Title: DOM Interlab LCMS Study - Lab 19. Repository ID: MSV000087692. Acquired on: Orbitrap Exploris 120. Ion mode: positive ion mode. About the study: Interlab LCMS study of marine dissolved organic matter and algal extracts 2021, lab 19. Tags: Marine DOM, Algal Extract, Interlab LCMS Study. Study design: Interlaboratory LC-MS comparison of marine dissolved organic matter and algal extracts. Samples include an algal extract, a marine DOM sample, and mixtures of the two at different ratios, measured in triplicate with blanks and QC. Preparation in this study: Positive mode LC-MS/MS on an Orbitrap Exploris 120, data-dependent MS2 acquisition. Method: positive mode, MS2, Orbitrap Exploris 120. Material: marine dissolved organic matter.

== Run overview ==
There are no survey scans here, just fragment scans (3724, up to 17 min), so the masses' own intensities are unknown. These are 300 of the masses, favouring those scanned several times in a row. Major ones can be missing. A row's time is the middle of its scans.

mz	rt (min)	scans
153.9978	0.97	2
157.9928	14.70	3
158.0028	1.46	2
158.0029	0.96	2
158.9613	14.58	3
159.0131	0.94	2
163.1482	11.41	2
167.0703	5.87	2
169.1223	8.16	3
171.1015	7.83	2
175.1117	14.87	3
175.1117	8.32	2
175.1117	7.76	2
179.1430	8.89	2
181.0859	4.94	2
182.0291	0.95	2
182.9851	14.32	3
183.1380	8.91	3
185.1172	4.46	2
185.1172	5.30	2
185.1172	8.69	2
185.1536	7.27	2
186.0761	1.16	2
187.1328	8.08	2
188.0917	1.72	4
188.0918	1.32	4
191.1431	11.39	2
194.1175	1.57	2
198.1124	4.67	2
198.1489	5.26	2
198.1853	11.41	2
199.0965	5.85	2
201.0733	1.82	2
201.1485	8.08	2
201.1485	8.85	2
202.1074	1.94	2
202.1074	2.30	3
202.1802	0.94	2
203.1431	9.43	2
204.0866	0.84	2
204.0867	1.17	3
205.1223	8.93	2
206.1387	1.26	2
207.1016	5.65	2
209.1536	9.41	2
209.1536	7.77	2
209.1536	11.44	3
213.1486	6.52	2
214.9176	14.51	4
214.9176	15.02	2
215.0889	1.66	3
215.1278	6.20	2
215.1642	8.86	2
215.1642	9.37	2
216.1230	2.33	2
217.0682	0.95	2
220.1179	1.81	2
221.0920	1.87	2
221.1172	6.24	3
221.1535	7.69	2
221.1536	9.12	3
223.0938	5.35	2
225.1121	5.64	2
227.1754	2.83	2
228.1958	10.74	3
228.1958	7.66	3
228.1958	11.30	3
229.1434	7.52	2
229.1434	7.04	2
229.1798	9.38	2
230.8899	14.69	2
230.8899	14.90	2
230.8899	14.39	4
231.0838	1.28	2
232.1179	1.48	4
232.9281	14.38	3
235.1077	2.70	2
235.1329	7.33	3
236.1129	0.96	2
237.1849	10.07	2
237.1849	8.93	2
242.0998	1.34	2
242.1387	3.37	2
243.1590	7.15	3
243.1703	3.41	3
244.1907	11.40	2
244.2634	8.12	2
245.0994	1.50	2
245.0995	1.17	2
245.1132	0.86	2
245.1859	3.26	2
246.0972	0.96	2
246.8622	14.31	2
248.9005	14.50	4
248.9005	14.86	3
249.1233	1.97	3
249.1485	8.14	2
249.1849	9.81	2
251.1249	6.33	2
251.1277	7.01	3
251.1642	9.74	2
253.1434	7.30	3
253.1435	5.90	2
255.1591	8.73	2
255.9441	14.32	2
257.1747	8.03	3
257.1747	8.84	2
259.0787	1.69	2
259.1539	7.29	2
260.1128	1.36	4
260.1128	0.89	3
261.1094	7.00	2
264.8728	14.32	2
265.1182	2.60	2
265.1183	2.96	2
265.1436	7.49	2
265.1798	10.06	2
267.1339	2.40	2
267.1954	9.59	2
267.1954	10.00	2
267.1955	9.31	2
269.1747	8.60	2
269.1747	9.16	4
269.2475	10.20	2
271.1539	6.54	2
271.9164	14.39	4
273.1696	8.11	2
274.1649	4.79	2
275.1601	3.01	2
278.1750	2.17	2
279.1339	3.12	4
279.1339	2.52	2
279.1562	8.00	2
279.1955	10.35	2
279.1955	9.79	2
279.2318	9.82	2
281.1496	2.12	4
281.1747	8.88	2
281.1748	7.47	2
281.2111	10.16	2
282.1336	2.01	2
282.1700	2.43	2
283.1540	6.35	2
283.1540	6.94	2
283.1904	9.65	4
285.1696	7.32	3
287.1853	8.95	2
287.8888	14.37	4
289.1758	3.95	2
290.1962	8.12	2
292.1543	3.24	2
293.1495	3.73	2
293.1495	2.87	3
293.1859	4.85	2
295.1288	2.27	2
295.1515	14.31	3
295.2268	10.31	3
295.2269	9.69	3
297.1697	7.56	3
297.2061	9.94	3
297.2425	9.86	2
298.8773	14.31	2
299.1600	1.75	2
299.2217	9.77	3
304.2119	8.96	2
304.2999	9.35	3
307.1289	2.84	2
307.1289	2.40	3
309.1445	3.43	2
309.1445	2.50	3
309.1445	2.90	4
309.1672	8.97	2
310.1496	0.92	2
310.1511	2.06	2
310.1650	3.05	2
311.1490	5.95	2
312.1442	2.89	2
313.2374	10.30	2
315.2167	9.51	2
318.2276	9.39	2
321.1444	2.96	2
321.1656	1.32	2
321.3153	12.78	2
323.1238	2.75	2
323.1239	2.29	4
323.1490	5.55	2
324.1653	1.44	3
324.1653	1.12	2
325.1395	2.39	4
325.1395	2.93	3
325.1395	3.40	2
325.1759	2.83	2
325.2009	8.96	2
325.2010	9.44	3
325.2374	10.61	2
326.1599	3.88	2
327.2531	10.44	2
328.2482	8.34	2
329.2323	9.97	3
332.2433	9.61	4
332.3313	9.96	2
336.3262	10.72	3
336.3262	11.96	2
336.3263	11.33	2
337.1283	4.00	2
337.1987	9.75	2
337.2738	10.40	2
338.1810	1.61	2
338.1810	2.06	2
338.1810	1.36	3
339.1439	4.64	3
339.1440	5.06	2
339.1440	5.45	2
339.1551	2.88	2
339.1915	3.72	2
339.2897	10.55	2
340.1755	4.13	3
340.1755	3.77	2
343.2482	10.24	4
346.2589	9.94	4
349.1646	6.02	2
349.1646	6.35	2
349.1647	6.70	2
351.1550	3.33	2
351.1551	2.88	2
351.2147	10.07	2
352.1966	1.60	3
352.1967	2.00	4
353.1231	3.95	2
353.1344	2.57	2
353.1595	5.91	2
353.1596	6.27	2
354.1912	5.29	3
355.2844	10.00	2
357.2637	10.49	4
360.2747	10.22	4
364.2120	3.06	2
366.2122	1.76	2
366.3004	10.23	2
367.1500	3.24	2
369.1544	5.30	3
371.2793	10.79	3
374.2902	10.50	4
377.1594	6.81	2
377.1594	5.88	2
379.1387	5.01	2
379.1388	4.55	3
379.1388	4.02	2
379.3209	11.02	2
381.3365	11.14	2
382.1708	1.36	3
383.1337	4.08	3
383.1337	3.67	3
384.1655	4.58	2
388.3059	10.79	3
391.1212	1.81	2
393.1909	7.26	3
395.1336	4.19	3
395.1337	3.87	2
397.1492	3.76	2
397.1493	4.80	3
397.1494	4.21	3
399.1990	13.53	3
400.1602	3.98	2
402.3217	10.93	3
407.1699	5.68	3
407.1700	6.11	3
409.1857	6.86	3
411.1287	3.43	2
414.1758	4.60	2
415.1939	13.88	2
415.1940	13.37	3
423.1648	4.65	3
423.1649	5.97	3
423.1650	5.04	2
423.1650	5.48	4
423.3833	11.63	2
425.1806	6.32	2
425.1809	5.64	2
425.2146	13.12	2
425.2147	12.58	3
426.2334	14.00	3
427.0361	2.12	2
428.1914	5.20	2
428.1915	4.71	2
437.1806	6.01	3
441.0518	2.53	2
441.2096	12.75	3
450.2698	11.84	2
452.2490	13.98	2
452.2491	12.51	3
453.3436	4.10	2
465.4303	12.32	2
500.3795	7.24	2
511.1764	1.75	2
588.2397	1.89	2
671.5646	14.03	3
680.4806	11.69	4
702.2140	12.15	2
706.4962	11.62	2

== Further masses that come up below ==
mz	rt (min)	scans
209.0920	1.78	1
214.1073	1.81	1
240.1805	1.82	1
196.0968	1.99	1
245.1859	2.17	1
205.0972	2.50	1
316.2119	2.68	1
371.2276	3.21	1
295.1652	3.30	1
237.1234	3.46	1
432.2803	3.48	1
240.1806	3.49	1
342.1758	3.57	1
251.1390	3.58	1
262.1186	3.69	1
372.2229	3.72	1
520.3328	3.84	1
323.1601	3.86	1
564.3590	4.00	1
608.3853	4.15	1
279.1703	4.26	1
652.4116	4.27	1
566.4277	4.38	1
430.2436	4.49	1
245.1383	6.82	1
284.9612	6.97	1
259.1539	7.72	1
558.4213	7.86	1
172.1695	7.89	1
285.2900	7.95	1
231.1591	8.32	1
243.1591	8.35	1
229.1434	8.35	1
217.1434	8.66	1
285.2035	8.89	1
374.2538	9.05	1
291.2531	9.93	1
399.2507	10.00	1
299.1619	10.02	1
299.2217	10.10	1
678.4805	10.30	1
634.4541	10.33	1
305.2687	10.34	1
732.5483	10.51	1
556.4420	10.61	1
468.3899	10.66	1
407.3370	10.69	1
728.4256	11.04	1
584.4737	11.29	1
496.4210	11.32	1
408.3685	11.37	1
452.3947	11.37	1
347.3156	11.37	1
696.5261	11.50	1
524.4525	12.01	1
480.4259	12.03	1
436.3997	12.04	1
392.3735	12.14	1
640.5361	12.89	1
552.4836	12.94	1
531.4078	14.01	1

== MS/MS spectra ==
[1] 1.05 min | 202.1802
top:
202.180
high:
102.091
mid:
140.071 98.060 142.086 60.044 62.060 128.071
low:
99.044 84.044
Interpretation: Tentatively 4-Hydroxy-1-(2-hydroxyethyl)-2,2,6,6-tetramethylpiperidine, CC1(C)CC(O)CC(C)(C)N1CCO or a related isomer (C11H23NO2, [M+H]+).
Annotated peaks:
  202.180: C11H24NO2+ precursor
  102.091: C5H12NO+
  99.044: C5H7O2+
  98.060: C5H8NO+
  84.044: C4H6NO+
  62.060: C2H8NO+
  60.044: C2H6NO+
Candidates for C11H23NO2 [M+H]+, with the chance of each:
  0.22 4-Hydroxy-1-(2-hydroxyethyl)-2,2,6,6-tetramethylpiperidine, CC1(C)CC(O)CC(C)(C)N1CCO
  0.78 none of these

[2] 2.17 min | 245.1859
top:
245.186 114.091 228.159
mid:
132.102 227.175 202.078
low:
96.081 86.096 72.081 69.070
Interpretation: Likely N-(6-aminohexanoyl)-6-aminohexanoic acid, NCCCCCC(=O)NCCCCCC(=O)O (C12H24N2O3, [M+H]+).
Annotated peaks:
  245.186: C12H25N2O3+ precursor
  228.159: C12H22NO3+ loss of NH3
  227.175: C12H23N2O2+ loss of H2O
  132.102: C6H14NO2+ (piece *NCCCCCC(=O)O)
  114.091: C6H12NO+ (piece *C(=O)CCCCCN)
  96.081: C6H10N+
  86.096: C5H12N+ (piece *CCCCCN)
  72.081: C4H10N+ (piece *CCCCN)
  69.070: C5H9+
Candidates for C12H24N2O3 [M+H]+, with the chance of each:
  0.72 N-(6-aminohexanoyl)-6-aminohexanoic acid, NCCCCCC(=O)NCCCCCC(=O)O
  0.28 none of these

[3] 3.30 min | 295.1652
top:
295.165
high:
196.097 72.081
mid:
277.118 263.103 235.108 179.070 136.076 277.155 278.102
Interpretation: Tentatively COC(=O)C(Cc1ccc(O)cc1)NC(=O)C(N)C(C)C or a related isomer (C15H22N2O4, [M+H]+).
Annotated peaks:
  295.165: C15H23N2O4+ precursor
  277.155: C15H21N2O3+ loss of H2O
  235.108: C12H15N2O3+ loss of C3H8O
  196.097: C10H14NO3+ loss of C5H9NO
  179.070: C10H11O3+
  136.076: C8H10NO+
  72.081: C4H10N+
Candidates for C15H22N2O4 [M+H]+, with the chance of each:
  0.11 COC(=O)C(Cc1ccc(O)cc1)NC(=O)C(N)C(C)C
  0.89 none of these

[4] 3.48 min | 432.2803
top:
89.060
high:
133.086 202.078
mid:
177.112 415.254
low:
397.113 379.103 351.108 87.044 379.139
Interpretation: Likely Nonaethylene glycol, OCCOCCOCCOCCOCCOCCOCCOCCOCCO (C18H38O10, [M+NH4]+). Likely class: Organooxygen compounds.
Annotated peaks:
  415.254: C18H39O10+ loss of NH3
  177.112: C8H17O4+ (piece *CCOCCOCCOCCO)
  133.086: C6H13O3+ (piece *CCOCCOCCO)
  89.060: C4H9O2+ (piece *CCOCCO)
  87.044: C4H7O2+
Candidates for C18H38O10 [M+NH4]+, with the chance of each:
  0.83 Nonaethylene glycol, OCCOCCOCCOCCOCCOCCOCCOCCOCCO
  0.17 none of these

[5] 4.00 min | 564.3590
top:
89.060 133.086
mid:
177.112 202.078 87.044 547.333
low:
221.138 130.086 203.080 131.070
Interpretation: [M+NH4]+ of C24H50O13. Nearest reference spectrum dodecaethylene glycol, OCCOCCOCCOCCOCCOCCOCCOCCOCCOCCOCCOCCO; the fit is partial, so an isomer is as likely. Class: Organooxygen compounds.
Annotated peaks:
  547.333: C24H51O13+ loss of NH3
  221.138: C10H21O5+
  177.112: C8H17O4+
  133.086: C6H13O3+
  131.070: C6H11O3+
  89.060: C4H9O2+
  87.044: C4H7O2+

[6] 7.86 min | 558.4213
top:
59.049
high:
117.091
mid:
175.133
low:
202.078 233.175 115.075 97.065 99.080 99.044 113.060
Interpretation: Likely PPG (9), CC(O)COC(C)COC(C)COC(C)COC(C)COC(C)COC(C)COC(C)COC(C)CO (C27H56O10, [M+NH4]+). Likely class: Organooxygen compounds.
Annotated peaks:
  233.175: C12H25O4+
  175.133: C9H19O3+
  117.091: C6H13O2+
  115.075: C6H11O2+
  99.080: C6H11O+
  97.065: C6H9O+
  59.049: C3H7O+
Candidates for C27H56O10 [M+NH4]+, with the chance of each:
  0.88 PPG (9), CC(O)COC(C)COC(C)COC(C)COC(C)COC(C)COC(C)COC(C)COC(C)CO
  0.12 none of these

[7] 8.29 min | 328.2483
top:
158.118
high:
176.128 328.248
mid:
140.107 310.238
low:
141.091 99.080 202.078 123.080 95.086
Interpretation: Level 3: C18H33NO4 | [M+H]+ | CC(C)CC1NC(=O)CCCCCCCC(C)OC(=O)CC1O or isomer.
Annotated peaks:
  328.248: C18H34NO4+ precursor
  310.238: C18H32NO3+ loss of H2O
  176.128: C8H18NO3+
  158.118: C8H16NO2+
  140.107: C8H14NO+

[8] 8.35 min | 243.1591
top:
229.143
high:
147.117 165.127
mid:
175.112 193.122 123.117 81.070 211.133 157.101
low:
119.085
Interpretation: A weak lead: FA 12:2;O2 methyl ester, C13H22O4, [M+H]+.
Annotated peaks:
  229.143: C12H21O4+ loss of CH2
  211.133: C12H19O3+ loss of CH4O
  193.122: C12H17O2+
  175.112: C12H15O+
  165.127: C11H17O+ loss of C2H6O3
  157.101: C12H13+
  147.117: C11H15+
  123.117: C9H15+
  119.085: C9H11+
  81.070: C6H9+

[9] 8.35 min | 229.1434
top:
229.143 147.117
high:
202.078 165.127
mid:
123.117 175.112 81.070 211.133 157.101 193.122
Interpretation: Likely the lipid FA 12:2;O2 (C12H20O4, [M+H]+).
Annotated peaks:
  229.143: C12H21O4+ precursor
  211.133: C12H19O3+ loss of H2O
  193.122: C12H17O2+ loss of 2 H2O
  175.112: C12H15O+ loss of 3 H2O
  165.127: C11H17O+ loss of CH2O2 + H2O
  157.101: C12H13+
  147.117: C11H15+
  123.117: C9H15+
  81.070: C6H9+

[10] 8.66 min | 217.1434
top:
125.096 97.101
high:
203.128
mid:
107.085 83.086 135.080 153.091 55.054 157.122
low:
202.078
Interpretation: Likely Dimethyl azelate, COC(=O)CCCCCCCC(=O)OC (C11H20O4, [M+H]+). Likely class: Fatty Acyls.
Annotated peaks:
  203.128: C10H19O4+ loss of CH2
  157.122: C9H17O2+ (piece *CCCCCCCC(=O)OC)
  153.091: C9H13O2+
  135.080: C9H11O+
  125.096: C8H13O+ loss of C3H8O3
  107.085: C8H11+
  97.101: C7H13+
  83.086: C6H11+
  55.054: C4H7+
Candidates for C11H20O4 [M+H]+, with the chance of each:
  0.71 Dimethyl azelate, COC(=O)CCCCCCCC(=O)OC
  0.04 10-Methoxy-10-oxodecanoic acid, COC(=O)CCCCCCCCC(=O)O
  0.25 none of these

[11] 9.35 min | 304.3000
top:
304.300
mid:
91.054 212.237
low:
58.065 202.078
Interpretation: Benzododecinium, CCCCCCCCCCCC[N+](C)(C)Cc1ccccc1 or a close isomer (C21H38N, [M]+). Likely class: Benzene and substituted derivatives.
Annotated peaks:
  304.300: C21H38N+ precursor
  212.237: C14H30N+ loss of C7H8
  91.054: C7H7+
  58.065: C3H8N+

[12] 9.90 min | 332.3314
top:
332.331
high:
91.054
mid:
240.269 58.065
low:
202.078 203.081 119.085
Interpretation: Benzyl-dimethyl-tetradecylammonium, CCCCCCCCCCCCCC[N+](C)(C)Cc1ccccc1 or a close isomer (C23H42N, [M]+). Likely class: Benzene and substituted derivatives.
Annotated peaks:
  332.331: C23H42N+ precursor
  240.269: C16H34N+ loss of C7H8
  91.054: C7H7+
  58.065: C3H8N+

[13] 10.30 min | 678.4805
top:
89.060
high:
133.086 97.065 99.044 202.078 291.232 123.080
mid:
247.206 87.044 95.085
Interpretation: Tentatively CCCCCCCCCc1ccc(OCCOCCOCCOCCOCCOCCOCCOCCOCCOCCO)cc1 or a related isomer (C35H64O11, [M+NH4]+).
Annotated peaks:
  291.232: C19H31O2+
  247.206: C17H27O+
  133.086: C6H13O3+
  99.044: C5H7O2+
  97.065: C6H9O+
  95.085: C7H11+
  89.060: C4H9O2+
  87.044: C4H7O2+
Candidates for C35H64O11 [M+NH4]+, with the chance of each:
  0.10 CCCCCCCCCc1ccc(OCCOCCOCCOCCOCCOCCOCCOCCOCCOCCO)cc1
  0.03 CCCCCCCCCc1ccccc1OCCOCCOCCOCCOCCOCCOCCOCCOCCOCCO
  0.87 none of these

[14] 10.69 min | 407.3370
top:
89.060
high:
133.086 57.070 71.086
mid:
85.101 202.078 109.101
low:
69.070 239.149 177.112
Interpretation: Formula C22H46O6, ion [M+H]+. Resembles Laureth-5 (CCCCCCCCCCCCOCCOCCOCCOCCOCCO) but not peak for peak; possibly an isomer. Branching and double-bond position are not determined by this spectrum. Belongs to Organooxygen compounds.
Annotated peaks:
  239.149: C10H23O6+
  85.101: C6H13+
  71.086: C5H11+
  69.070: C5H9+
  57.070: C4H9+

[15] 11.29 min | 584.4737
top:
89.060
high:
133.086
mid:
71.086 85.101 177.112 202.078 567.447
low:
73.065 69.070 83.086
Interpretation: Tentatively CCCCCCCCCCCCCCOCCOCCOCCOCCOCCOCCOCCOCCO or a related isomer (C30H62O9, [M+NH4]+). Likely class: Organooxygen compounds.
Annotated peaks:
  567.447: C30H63O9+ loss of NH3
  177.112: C8H17O4+
  133.086: C6H13O3+
  89.060: C4H9O2+
  85.101: C6H13+
  83.086: C6H11+
  73.065: C4H9O+
  71.086: C5H11+
  69.070: C5H9+

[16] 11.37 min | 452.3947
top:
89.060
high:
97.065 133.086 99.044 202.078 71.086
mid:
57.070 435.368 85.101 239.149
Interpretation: Tentatively CCCCCCCCCCCCCCOCCOCCOCCOCCOCCO or a related isomer (C24H50O6, [M+NH4]+). This scan alone may not settle the call.
Annotated peaks:
  435.368: C24H51O6+ loss of NH3
  239.149: C10H23O6+
  99.044: C5H7O2+
  97.065: C6H9O+
  85.101: C6H13+
  71.086: C5H11+
  57.070: C4H9+

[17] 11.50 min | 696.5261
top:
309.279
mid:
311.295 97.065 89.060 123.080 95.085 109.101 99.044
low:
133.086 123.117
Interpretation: Tentatively CCCCCCCCC=CCCCCCCCC(=O)OCCOCCOCCOCCOCCOCCOCCOCCOCCO or a related isomer (C36H70O11, [M+NH4]+).
Annotated peaks:
  311.295: C20H39O2+
  309.279: C20H37O2+
  133.086: C6H13O3+
  123.117: C9H15+
  109.101: C8H13+
  99.044: C5H7O2+
  97.065: C6H9O+
  95.085: C7H11+
  89.060: C4H9O2+
Candidates for C36H70O11 [M+NH4]+, with the chance of each:
  0.35 CCCCCCCCC=CCCCCCCCC(=O)OCCOCCOCCOCCOCCOCCOCCOCCOCCO
  0.65 none of these

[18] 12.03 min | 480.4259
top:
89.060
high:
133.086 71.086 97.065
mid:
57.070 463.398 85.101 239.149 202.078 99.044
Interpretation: Tentatively 2-[2-[2-[2-(2-hexadecoxyethoxy)ethoxy]ethoxy]ethoxy]ethanol, CCCCCCCCCCCCCCCCOCCOCCOCCOCCOCCO or a related isomer (C26H54O6, [M+NH4]+).
Annotated peaks:
  463.398: C26H55O6+ loss of NH3
  239.149: C10H23O6+
  99.044: C5H7O2+
  97.065: C6H9O+
  85.101: C6H13+
  71.086: C5H11+
  57.070: C4H9+
Candidates for C26H54O6 [M+NH4]+, with the chance of each:
  0.41 2-[2-[2-[2-(2-hexadecoxyethoxy)ethoxy]ethoxy]ethoxy]ethanol, CCCCCCCCCCCCCCCCOCCOCCOCCOCCOCCO
  0.59 none of these

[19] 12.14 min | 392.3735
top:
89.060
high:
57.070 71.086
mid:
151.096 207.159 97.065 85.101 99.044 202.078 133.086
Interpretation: Tentatively 1-[2-[2-(2-butoxyethoxy)ethoxy]ethoxy]dodecane, CCCCCCCCCCCCOCCOCCOCCOCCCC or a related isomer (C22H46O4, [M+NH4]+). Likely class: Organooxygen compounds.
Annotated peaks:
  207.159: C10H23O4+
  151.096: C6H15O4+
  99.044: C5H7O2+
  97.065: C6H9O+
  85.101: C6H13+
  71.086: C5H11+
  57.070: C4H9+

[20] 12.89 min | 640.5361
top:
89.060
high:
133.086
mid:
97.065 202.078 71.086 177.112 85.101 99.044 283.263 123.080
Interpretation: Tentatively CCCCCCCCCCCCCCCCCCOCCOCCOCCOCCOCCOCCOCCOCCO or a related isomer (C34H70O9, [M+NH4]+).
Annotated peaks:
  283.263: C18H35O2+
  99.044: C5H7O2+
  97.065: C6H9O+
  85.101: C6H13+
  71.086: C5H11+

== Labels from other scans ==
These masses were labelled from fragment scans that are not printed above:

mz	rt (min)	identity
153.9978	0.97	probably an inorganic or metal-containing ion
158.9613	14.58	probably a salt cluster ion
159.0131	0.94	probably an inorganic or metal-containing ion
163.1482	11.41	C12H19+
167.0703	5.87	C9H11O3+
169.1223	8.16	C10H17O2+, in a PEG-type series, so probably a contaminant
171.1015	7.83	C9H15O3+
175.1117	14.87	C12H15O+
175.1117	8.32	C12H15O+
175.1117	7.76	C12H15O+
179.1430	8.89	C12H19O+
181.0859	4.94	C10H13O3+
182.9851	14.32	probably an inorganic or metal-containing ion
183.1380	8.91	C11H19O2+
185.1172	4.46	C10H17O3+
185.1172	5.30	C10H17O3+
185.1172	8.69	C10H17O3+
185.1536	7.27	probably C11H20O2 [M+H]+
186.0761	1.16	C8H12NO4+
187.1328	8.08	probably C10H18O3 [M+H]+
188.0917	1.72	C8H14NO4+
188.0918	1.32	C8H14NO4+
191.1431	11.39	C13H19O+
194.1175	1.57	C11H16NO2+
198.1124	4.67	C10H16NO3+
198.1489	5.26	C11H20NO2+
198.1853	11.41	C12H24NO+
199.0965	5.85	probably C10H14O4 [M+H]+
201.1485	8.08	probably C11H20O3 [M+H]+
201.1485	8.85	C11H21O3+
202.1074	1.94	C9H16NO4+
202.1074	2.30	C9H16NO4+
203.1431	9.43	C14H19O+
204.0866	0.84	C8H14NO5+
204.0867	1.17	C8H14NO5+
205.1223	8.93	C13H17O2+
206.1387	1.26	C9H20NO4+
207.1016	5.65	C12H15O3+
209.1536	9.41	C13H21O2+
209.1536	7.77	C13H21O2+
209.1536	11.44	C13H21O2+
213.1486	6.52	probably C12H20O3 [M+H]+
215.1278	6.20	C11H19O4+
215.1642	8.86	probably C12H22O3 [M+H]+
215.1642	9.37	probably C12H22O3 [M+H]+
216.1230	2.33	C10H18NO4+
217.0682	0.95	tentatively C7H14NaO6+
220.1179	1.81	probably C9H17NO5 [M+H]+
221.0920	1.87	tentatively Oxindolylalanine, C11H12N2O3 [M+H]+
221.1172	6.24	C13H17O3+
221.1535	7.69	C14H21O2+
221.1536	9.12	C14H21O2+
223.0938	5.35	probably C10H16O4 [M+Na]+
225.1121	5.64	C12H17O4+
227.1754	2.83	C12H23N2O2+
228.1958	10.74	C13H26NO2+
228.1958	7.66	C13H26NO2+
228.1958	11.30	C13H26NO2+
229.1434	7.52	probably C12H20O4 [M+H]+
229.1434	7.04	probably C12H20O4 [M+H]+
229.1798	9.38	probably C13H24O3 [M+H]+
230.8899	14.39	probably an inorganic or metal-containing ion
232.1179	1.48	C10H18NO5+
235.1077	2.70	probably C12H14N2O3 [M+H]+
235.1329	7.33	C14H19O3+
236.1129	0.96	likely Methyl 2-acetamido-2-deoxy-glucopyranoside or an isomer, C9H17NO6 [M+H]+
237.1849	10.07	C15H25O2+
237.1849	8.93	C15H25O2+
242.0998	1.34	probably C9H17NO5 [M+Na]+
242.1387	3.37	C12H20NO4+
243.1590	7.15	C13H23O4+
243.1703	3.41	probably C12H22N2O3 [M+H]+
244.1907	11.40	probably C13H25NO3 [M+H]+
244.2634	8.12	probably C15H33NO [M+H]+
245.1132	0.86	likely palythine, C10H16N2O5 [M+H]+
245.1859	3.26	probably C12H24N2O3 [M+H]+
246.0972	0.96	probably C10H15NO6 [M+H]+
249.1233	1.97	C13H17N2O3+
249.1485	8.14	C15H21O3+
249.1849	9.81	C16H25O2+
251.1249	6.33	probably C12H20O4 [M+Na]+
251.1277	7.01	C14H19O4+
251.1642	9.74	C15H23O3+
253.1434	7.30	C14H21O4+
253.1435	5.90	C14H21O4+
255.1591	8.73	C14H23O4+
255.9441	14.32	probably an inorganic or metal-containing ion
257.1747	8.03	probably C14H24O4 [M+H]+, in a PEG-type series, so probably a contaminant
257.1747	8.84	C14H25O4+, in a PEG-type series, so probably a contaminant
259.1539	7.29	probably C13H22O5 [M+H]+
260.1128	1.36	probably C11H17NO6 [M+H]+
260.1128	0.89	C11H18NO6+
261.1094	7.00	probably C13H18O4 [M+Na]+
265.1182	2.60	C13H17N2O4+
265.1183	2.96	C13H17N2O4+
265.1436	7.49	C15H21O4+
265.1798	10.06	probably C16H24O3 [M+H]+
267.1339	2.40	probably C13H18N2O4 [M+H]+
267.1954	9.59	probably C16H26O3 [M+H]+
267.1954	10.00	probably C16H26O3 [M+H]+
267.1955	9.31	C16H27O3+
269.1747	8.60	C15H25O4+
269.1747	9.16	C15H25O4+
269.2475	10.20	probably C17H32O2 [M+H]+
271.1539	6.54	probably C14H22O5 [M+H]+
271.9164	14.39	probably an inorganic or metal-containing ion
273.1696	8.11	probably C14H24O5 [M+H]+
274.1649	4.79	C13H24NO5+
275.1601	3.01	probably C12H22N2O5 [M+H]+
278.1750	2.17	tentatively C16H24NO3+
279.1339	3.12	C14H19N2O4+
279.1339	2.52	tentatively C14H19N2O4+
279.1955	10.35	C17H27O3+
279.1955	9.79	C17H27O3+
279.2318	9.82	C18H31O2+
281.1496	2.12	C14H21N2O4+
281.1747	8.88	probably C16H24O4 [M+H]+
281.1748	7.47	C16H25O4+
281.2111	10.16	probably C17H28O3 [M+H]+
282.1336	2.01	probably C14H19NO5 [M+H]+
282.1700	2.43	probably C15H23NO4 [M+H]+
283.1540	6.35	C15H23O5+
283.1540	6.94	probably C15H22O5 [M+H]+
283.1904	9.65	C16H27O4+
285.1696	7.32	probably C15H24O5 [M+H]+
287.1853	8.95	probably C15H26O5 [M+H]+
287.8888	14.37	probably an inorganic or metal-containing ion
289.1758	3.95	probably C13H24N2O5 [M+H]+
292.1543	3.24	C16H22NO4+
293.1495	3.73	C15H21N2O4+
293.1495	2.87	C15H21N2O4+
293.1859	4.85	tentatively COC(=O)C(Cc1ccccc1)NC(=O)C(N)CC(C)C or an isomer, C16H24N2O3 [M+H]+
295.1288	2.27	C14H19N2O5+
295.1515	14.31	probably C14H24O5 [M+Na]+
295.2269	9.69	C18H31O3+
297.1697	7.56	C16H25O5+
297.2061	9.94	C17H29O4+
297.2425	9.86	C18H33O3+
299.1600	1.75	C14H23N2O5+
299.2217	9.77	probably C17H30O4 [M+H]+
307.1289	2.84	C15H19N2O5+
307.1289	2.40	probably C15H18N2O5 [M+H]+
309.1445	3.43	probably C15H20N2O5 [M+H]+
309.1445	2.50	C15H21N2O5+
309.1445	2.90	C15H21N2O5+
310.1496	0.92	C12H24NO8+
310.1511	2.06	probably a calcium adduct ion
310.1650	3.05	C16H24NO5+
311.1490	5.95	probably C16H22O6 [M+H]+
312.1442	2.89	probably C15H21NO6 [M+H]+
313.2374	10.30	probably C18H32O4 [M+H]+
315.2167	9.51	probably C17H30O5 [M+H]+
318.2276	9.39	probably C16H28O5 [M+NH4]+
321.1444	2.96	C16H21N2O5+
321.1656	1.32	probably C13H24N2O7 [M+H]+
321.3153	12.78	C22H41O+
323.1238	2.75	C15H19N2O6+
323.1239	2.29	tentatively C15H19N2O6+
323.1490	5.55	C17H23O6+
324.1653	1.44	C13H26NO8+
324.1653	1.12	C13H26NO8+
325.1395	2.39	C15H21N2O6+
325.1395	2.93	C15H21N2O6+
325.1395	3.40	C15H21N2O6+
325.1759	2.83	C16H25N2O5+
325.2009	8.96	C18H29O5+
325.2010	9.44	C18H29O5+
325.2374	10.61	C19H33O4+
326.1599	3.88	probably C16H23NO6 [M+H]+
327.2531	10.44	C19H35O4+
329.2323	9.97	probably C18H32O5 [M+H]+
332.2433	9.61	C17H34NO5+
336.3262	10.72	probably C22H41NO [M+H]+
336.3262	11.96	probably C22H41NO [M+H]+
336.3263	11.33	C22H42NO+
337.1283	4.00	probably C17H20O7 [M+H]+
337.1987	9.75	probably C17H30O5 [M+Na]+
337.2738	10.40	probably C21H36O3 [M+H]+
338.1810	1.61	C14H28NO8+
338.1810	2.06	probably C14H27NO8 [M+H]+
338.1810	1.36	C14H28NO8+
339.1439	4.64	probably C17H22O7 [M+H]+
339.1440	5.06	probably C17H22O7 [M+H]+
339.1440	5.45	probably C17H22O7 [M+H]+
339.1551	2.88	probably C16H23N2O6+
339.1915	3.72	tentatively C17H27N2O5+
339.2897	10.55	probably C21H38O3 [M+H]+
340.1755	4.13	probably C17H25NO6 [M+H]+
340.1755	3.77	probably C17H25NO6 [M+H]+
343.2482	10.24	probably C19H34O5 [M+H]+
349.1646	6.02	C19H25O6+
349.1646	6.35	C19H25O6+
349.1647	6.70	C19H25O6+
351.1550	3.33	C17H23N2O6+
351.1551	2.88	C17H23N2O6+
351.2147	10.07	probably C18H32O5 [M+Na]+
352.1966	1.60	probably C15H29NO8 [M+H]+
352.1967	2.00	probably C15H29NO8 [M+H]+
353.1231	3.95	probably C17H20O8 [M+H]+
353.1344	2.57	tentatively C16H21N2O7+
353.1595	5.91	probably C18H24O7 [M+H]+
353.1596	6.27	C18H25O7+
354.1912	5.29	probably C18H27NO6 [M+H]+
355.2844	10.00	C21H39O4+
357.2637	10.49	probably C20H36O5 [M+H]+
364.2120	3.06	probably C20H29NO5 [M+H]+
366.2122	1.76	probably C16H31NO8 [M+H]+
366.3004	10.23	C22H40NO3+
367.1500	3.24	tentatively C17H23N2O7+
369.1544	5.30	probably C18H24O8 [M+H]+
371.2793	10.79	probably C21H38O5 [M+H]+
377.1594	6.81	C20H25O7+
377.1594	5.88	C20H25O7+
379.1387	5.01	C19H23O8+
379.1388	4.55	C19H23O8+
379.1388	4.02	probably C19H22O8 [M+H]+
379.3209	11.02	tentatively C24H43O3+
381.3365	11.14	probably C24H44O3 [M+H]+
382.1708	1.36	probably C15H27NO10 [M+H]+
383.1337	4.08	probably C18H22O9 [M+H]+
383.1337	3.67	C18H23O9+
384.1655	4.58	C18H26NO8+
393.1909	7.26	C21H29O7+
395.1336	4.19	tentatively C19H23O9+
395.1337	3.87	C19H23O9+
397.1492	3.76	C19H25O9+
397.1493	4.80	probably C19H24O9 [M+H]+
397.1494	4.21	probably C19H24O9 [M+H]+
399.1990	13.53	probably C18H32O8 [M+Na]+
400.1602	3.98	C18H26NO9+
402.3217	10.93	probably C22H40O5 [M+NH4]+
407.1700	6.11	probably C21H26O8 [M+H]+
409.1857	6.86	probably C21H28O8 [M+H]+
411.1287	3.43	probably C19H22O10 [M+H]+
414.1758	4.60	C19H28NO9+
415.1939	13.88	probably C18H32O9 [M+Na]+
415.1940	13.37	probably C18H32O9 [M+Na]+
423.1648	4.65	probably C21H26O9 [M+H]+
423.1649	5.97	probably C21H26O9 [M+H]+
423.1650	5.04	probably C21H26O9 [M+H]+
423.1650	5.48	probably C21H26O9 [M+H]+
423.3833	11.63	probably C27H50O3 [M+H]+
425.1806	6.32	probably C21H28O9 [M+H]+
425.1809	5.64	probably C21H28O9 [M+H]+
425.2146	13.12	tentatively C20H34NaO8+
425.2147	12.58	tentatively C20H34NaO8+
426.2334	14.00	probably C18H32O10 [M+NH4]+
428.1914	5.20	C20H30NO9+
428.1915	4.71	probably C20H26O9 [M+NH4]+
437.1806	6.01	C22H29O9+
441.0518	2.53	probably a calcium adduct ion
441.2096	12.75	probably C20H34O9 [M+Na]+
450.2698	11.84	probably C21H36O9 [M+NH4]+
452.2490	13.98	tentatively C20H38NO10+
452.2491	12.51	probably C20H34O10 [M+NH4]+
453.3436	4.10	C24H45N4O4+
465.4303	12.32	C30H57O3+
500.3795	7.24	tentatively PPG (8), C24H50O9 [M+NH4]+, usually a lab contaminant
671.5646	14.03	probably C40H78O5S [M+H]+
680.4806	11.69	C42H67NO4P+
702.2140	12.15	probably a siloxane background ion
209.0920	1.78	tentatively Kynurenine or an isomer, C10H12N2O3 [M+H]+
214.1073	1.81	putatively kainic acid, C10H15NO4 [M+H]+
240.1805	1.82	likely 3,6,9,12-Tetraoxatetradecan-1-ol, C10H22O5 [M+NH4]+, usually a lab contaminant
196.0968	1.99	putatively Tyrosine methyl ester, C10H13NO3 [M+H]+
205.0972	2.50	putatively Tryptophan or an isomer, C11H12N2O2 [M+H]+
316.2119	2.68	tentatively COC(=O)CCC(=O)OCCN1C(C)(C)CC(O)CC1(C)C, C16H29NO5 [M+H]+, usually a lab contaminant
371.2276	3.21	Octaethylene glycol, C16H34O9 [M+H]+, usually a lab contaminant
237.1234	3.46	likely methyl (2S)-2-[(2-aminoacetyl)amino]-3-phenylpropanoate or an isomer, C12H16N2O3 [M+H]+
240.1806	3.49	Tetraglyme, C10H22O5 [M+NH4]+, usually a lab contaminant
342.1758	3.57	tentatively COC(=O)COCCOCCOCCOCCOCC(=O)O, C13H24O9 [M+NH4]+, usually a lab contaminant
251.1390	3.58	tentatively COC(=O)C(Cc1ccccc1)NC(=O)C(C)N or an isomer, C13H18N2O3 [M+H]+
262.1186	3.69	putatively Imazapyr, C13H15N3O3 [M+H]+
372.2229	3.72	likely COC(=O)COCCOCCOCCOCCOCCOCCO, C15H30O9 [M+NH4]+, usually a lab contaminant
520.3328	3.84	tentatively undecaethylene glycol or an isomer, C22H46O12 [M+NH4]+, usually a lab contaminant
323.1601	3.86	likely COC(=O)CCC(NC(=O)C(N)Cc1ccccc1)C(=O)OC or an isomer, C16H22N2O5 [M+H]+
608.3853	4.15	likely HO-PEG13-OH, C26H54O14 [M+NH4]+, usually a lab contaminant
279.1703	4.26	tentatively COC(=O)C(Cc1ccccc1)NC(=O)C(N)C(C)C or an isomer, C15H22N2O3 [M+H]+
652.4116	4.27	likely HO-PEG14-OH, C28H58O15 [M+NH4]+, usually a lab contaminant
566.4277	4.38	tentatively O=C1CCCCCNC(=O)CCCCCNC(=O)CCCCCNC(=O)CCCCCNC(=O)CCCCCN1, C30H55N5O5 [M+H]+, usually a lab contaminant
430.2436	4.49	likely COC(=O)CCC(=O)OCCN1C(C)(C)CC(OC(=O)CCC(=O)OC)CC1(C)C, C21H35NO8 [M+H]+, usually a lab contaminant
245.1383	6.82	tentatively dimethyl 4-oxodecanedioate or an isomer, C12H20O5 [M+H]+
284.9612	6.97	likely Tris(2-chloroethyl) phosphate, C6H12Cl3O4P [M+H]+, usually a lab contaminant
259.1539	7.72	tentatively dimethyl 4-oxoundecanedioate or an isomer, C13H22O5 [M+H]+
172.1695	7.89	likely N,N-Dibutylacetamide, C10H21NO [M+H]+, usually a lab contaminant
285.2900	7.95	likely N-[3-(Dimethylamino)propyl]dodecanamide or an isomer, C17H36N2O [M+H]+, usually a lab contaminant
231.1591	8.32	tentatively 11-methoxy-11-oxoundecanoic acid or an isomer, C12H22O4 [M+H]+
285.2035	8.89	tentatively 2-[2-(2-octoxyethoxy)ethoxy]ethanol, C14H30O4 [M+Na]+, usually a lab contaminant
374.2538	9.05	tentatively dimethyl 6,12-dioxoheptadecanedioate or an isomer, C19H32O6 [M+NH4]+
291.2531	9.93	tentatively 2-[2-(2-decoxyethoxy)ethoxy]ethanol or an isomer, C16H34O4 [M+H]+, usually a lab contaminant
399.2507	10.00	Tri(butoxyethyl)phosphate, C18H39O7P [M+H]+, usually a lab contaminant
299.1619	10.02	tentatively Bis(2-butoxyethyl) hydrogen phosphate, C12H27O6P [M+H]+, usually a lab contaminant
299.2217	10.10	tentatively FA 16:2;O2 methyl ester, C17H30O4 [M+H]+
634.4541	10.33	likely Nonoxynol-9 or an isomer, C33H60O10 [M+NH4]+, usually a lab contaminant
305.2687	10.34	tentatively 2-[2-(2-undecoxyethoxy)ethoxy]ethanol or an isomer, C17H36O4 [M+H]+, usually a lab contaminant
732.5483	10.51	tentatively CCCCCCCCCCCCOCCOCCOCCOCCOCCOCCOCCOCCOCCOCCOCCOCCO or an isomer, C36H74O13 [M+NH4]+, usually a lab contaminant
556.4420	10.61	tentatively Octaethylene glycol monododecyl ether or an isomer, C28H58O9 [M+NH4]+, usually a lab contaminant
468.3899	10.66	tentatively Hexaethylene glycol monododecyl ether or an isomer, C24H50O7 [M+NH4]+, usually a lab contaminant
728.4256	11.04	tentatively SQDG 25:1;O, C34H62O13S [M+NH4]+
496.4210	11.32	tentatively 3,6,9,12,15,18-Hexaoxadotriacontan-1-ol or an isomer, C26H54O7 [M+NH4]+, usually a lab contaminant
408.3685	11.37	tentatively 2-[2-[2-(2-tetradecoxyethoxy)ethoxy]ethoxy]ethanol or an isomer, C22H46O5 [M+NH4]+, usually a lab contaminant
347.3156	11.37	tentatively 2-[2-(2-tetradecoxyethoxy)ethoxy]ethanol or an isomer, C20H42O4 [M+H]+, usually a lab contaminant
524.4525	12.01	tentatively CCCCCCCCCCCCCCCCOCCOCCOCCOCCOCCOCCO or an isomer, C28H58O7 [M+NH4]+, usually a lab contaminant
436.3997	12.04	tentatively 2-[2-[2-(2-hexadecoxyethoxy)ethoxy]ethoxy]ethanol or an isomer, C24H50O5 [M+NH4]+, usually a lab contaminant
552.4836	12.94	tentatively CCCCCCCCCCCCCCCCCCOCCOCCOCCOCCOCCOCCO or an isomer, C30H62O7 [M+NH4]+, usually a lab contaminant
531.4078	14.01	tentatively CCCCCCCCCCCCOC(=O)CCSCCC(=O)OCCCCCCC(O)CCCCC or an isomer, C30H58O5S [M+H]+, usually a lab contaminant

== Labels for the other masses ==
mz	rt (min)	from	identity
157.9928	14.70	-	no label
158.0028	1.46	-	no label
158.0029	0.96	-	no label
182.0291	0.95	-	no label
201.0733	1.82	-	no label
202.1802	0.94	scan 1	tentatively 4-Hydroxy-1-(2-hydroxyethyl)-2,2,6,6-tetramethylpiperidine or an isomer, C11H23NO2 [M+H]+, usually a lab contaminant
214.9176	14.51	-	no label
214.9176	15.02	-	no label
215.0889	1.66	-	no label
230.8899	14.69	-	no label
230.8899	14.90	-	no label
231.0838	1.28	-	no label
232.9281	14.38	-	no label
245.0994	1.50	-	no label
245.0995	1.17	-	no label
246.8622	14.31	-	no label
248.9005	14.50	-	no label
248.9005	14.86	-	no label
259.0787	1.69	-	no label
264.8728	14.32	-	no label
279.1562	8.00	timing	probably [M+Na]+ of the molecule that gives 257.1747 (C14H24O4), in a PEG-type series, so probably a contaminant
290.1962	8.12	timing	probably [M+NH4]+ of the molecule that gives 273.1696 (C14H24O5)
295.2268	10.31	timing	probably [M+H-H2O]+ of the molecule that gives 313.2374 (C18H32O4)
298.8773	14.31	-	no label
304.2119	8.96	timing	probably [M+NH4]+ of the molecule that gives 287.1853 (C15H26O5)
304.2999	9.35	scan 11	Benzododecinium or an isomer, C21H38N [M]+, usually a lab contaminant
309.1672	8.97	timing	probably [M+Na]+ of the molecule that gives 287.1853 (C15H26O5)
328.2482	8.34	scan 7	tentatively CC(C)CC1NC(=O)CCCCCCCC(C)OC(=O)CC1O or an isomer, C18H33NO4 [M+H]+
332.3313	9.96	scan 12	Benzyl-dimethyl-tetradecylammonium or an isomer, C23H42N [M]+, usually a lab contaminant
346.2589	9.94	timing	probably [M+NH4]+ of the molecule that gives 329.2323 (C18H32O5)
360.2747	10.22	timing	probably [M+NH4]+ of the molecule that gives 343.2482 (C19H34O5)
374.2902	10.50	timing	probably [M+NH4]+ of the molecule that gives 357.2637 (C20H36O5)
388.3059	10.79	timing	probably [M+NH4]+ of the molecule that gives 371.2793 (C21H38O5)
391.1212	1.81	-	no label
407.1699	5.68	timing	probably [M+H-H2O]+ of the molecule that gives 425.1809 (C21H28O9)
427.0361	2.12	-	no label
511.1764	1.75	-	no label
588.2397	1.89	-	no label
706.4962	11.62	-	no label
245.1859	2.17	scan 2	likely N-(6-aminohexanoyl)-6-aminohexanoic acid, C12H24N2O3 [M+H]+, usually a lab contaminant
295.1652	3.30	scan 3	tentatively COC(=O)C(Cc1ccc(O)cc1)NC(=O)C(N)C(C)C or an isomer, C15H22N2O4 [M+H]+
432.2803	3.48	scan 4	likely Nonaethylene glycol, C18H38O10 [M+NH4]+, usually a lab contaminant
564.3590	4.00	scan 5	tentatively dodecaethylene glycol or an isomer, C24H50O13 [M+NH4]+, usually a lab contaminant
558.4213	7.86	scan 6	likely PPG (9), C27H56O10 [M+NH4]+, usually a lab contaminant
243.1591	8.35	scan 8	tentatively FA 12:2;O2 methyl ester, C13H22O4 [M+H]+
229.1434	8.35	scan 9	likely FA 12:2;O2, C12H20O4 [M+H]+
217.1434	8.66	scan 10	likely Dimethyl azelate, C11H20O4 [M+H]+
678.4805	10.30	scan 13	tentatively CCCCCCCCCc1ccc(OCCOCCOCCOCCOCCOCCOCCOCCOCCOCCO)cc1 or an isomer, C35H64O11 [M+NH4]+, usually a lab contaminant
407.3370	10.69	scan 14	tentatively Laureth-5 or an isomer, C22H46O6 [M+H]+, usually a lab contaminant
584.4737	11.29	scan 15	tentatively CCCCCCCCCCCCCCOCCOCCOCCOCCOCCOCCOCCOCCO or an isomer, C30H62O9 [M+NH4]+, usually a lab contaminant
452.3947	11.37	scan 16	tentatively CCCCCCCCCCCCCCOCCOCCOCCOCCOCCO or an isomer, C24H50O6 [M+NH4]+, usually a lab contaminant
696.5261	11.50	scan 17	tentatively CCCCCCCCC=CCCCCCCCC(=O)OCCOCCOCCOCCOCCOCCOCCOCCOCCO or an isomer, C36H70O11 [M+NH4]+, usually a lab contaminant
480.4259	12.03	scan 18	tentatively 2-[2-[2-[2-(2-hexadecoxyethoxy)ethoxy]ethoxy]ethoxy]ethanol or an isomer, C26H54O6 [M+NH4]+, usually a lab contaminant
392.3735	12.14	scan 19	tentatively 1-[2-[2-(2-butoxyethoxy)ethoxy]ethoxy]dodecane or an isomer, C22H46O4 [M+NH4]+, usually a lab contaminant
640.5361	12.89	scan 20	tentatively CCCCCCCCCCCCCCCCCCOCCOCCOCCOCCOCCOCCOCCOCCO or an isomer, C34H70O9 [M+NH4]+, usually a lab contaminant

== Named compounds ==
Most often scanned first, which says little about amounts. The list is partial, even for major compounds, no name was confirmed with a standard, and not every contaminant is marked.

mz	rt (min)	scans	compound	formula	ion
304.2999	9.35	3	Benzododecinium or an isomer, usually a lab contaminant	C21H38N	[M]+
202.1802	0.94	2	tentatively 4-Hydroxy-1-(2-hydroxyethyl)-2,2,6,6-tetramethylpiperidine or an isomer, usually a lab contaminant	C11H23NO2	[M+H]+
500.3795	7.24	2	tentatively PPG (8), usually a lab contaminant	C24H50O9	[M+NH4]+
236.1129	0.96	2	likely Methyl 2-acetamido-2-deoxy-glucopyranoside or an isomer	C9H17NO6	[M+H]+
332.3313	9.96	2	Benzyl-dimethyl-tetradecylammonium or an isomer, usually a lab contaminant	C23H42N	[M]+
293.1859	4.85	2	tentatively COC(=O)C(Cc1ccccc1)NC(=O)C(N)CC(C)C or an isomer	C16H24N2O3	[M+H]+
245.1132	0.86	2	likely palythine	C10H16N2O5	[M+H]+
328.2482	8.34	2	tentatively CC(C)CC1NC(=O)CCCCCCCC(C)OC(=O)CC1O or an isomer	C18H33NO4	[M+H]+
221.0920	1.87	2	tentatively Oxindolylalanine	C11H12N2O3	[M+H]+
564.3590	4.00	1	tentatively dodecaethylene glycol or an isomer, usually a lab contaminant	C24H50O13	[M+NH4]+
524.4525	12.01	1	tentatively CCCCCCCCCCCCCCCCOCCOCCOCCOCCOCCOCCO or an isomer, usually a lab contaminant	C28H58O7	[M+NH4]+
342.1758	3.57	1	tentatively COC(=O)COCCOCCOCCOCCOCC(=O)O, usually a lab contaminant	C13H24O9	[M+NH4]+
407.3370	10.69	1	tentatively Laureth-5 or an isomer, usually a lab contaminant	C22H46O6	[M+H]+
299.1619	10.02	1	tentatively Bis(2-butoxyethyl) hydrogen phosphate, usually a lab contaminant	C12H27O6P	[M+H]+
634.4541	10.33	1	likely Nonoxynol-9 or an isomer, usually a lab contaminant	C33H60O10	[M+NH4]+
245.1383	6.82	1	tentatively dimethyl 4-oxodecanedioate or an isomer	C12H20O5	[M+H]+
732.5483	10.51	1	tentatively CCCCCCCCCCCCOCCOCCOCCOCCOCCOCCOCCOCCOCCOCCOCCOCCO or an isomer, usually a lab contaminant	C36H74O13	[M+NH4]+
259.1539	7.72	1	tentatively dimethyl 4-oxoundecanedioate or an isomer	C13H22O5	[M+H]+
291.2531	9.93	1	tentatively 2-[2-(2-decoxyethoxy)ethoxy]ethanol or an isomer, usually a lab contaminant	C16H34O4	[M+H]+
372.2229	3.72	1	likely COC(=O)COCCOCCOCCOCCOCCOCCO, usually a lab contaminant	C15H30O9	[M+NH4]+
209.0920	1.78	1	tentatively Kynurenine or an isomer	C10H12N2O3	[M+H]+
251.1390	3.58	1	tentatively COC(=O)C(Cc1ccccc1)NC(=O)C(C)N or an isomer	C13H18N2O3	[M+H]+
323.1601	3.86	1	likely COC(=O)CCC(NC(=O)C(N)Cc1ccccc1)C(=O)OC or an isomer	C16H22N2O5	[M+H]+
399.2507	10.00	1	Tri(butoxyethyl)phosphate, usually a lab contaminant	C18H39O7P	[M+H]+
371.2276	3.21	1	Octaethylene glycol, usually a lab contaminant	C16H34O9	[M+H]+
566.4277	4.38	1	tentatively O=C1CCCCCNC(=O)CCCCCNC(=O)CCCCCNC(=O)CCCCCNC(=O)CCCCCN1, usually a lab contaminant	C30H55N5O5	[M+H]+
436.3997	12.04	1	tentatively 2-[2-[2-(2-hexadecoxyethoxy)ethoxy]ethoxy]ethanol or an isomer, usually a lab contaminant	C24H50O5	[M+NH4]+
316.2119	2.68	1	tentatively COC(=O)CCC(=O)OCCN1C(C)(C)CC(O)CC1(C)C, usually a lab contaminant	C16H29NO5	[M+H]+
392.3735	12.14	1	tentatively 1-[2-[2-(2-butoxyethoxy)ethoxy]ethoxy]dodecane or an isomer, usually a lab contaminant	C22H46O4	[M+NH4]+
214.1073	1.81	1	putatively kainic acid	C10H15NO4	[M+H]+
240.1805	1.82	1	likely 3,6,9,12-Tetraoxatetradecan-1-ol, usually a lab contaminant	C10H22O5	[M+NH4]+
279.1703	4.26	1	tentatively COC(=O)C(Cc1ccccc1)NC(=O)C(N)C(C)C or an isomer	C15H22N2O3	[M+H]+
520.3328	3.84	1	tentatively undecaethylene glycol or an isomer, usually a lab contaminant	C22H46O12	[M+NH4]+
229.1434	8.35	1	likely FA 12:2;O2	C12H20O4	[M+H]+
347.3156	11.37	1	tentatively 2-[2-(2-tetradecoxyethoxy)ethoxy]ethanol or an isomer, usually a lab contaminant	C20H42O4	[M+H]+
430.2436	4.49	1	likely COC(=O)CCC(=O)OCCN1C(C)(C)CC(OC(=O)CCC(=O)OC)CC1(C)C, usually a lab contaminant	C21H35NO8	[M+H]+
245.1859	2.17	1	likely N-(6-aminohexanoyl)-6-aminohexanoic acid, usually a lab contaminant	C12H24N2O3	[M+H]+
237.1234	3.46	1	likely methyl (2S)-2-[(2-aminoacetyl)amino]-3-phenylpropanoate or an isomer	C12H16N2O3	[M+H]+
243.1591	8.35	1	tentatively FA 12:2;O2 methyl ester	C13H22O4	[M+H]+
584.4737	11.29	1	tentatively CCCCCCCCCCCCCCOCCOCCOCCOCCOCCOCCOCCOCCO or an isomer, usually a lab contaminant	C30H62O9	[M+NH4]+
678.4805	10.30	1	tentatively CCCCCCCCCc1ccc(OCCOCCOCCOCCOCCOCCOCCOCCOCCOCCO)cc1 or an isomer, usually a lab contaminant	C35H64O11	[M+NH4]+
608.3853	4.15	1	likely HO-PEG13-OH, usually a lab contaminant	C26H54O14	[M+NH4]+
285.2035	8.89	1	tentatively 2-[2-(2-octoxyethoxy)ethoxy]ethanol, usually a lab contaminant	C14H30O4	[M+Na]+
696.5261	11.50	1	tentatively CCCCCCCCC=CCCCCCCCC(=O)OCCOCCOCCOCCOCCOCCOCCOCCOCCO or an isomer, usually a lab contaminant	C36H70O11	[M+NH4]+
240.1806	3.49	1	Tetraglyme, usually a lab contaminant	C10H22O5	[M+NH4]+
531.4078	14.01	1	tentatively CCCCCCCCCCCCOC(=O)CCSCCC(=O)OCCCCCCC(O)CCCCC or an isomer, usually a lab contaminant	C30H58O5S	[M+H]+
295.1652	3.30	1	tentatively COC(=O)C(Cc1ccc(O)cc1)NC(=O)C(N)C(C)C or an isomer	C15H22N2O4	[M+H]+
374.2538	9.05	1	tentatively dimethyl 6,12-dioxoheptadecanedioate or an isomer	C19H32O6	[M+NH4]+
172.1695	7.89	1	likely N,N-Dibutylacetamide, usually a lab contaminant	C10H21NO	[M+H]+
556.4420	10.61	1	tentatively Octaethylene glycol monododecyl ether or an isomer, usually a lab contaminant	C28H58O9	[M+NH4]+
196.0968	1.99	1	putatively Tyrosine methyl ester	C10H13NO3	[M+H]+
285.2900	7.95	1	likely N-[3-(Dimethylamino)propyl]dodecanamide or an isomer, usually a lab contaminant	C17H36N2O	[M+H]+
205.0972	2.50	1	putatively Tryptophan or an isomer	C11H12N2O2	[M+H]+
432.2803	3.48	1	likely Nonaethylene glycol, usually a lab contaminant	C18H38O10	[M+NH4]+
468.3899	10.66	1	tentatively Hexaethylene glycol monododecyl ether or an isomer, usually a lab contaminant	C24H50O7	[M+NH4]+
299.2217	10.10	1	tentatively FA 16:2;O2 methyl ester	C17H30O4	[M+H]+
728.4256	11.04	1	tentatively SQDG 25:1;O	C34H62O13S	[M+NH4]+
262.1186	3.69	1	putatively Imazapyr	C13H15N3O3	[M+H]+
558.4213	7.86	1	likely PPG (9), usually a lab contaminant	C27H56O10	[M+NH4]+
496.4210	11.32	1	tentatively 3,6,9,12,15,18-Hexaoxadotriacontan-1-ol or an isomer, usually a lab contaminant	C26H54O7	[M+NH4]+
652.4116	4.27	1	likely HO-PEG14-OH, usually a lab contaminant	C28H58O15	[M+NH4]+
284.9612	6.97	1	likely Tris(2-chloroethyl) phosphate, usually a lab contaminant	C6H12Cl3O4P	[M+H]+
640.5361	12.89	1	tentatively CCCCCCCCCCCCCCCCCCOCCOCCOCCOCCOCCOCCOCCOCCO or an isomer, usually a lab contaminant	C34H70O9	[M+NH4]+
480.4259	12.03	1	tentatively 2-[2-[2-[2-(2-hexadecoxyethoxy)ethoxy]ethoxy]ethoxy]ethanol or an isomer, usually a lab contaminant	C26H54O6	[M+NH4]+
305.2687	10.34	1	tentatively 2-[2-(2-undecoxyethoxy)ethoxy]ethanol or an isomer, usually a lab contaminant	C17H36O4	[M+H]+
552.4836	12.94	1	tentatively CCCCCCCCCCCCCCCCCCOCCOCCOCCOCCOCCOCCO or an isomer, usually a lab contaminant	C30H62O7	[M+NH4]+
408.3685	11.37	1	tentatively 2-[2-[2-(2-tetradecoxyethoxy)ethoxy]ethoxy]ethanol or an isomer, usually a lab contaminant	C22H46O5	[M+NH4]+
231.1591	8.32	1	tentatively 11-methoxy-11-oxoundecanoic acid or an isomer	C12H22O4	[M+H]+
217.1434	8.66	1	likely Dimethyl azelate	C11H20O4	[M+H]+
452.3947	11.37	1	tentatively CCCCCCCCCCCCCCOCCOCCOCCOCCOCCO or an isomer, usually a lab contaminant	C24H50O6	[M+NH4]+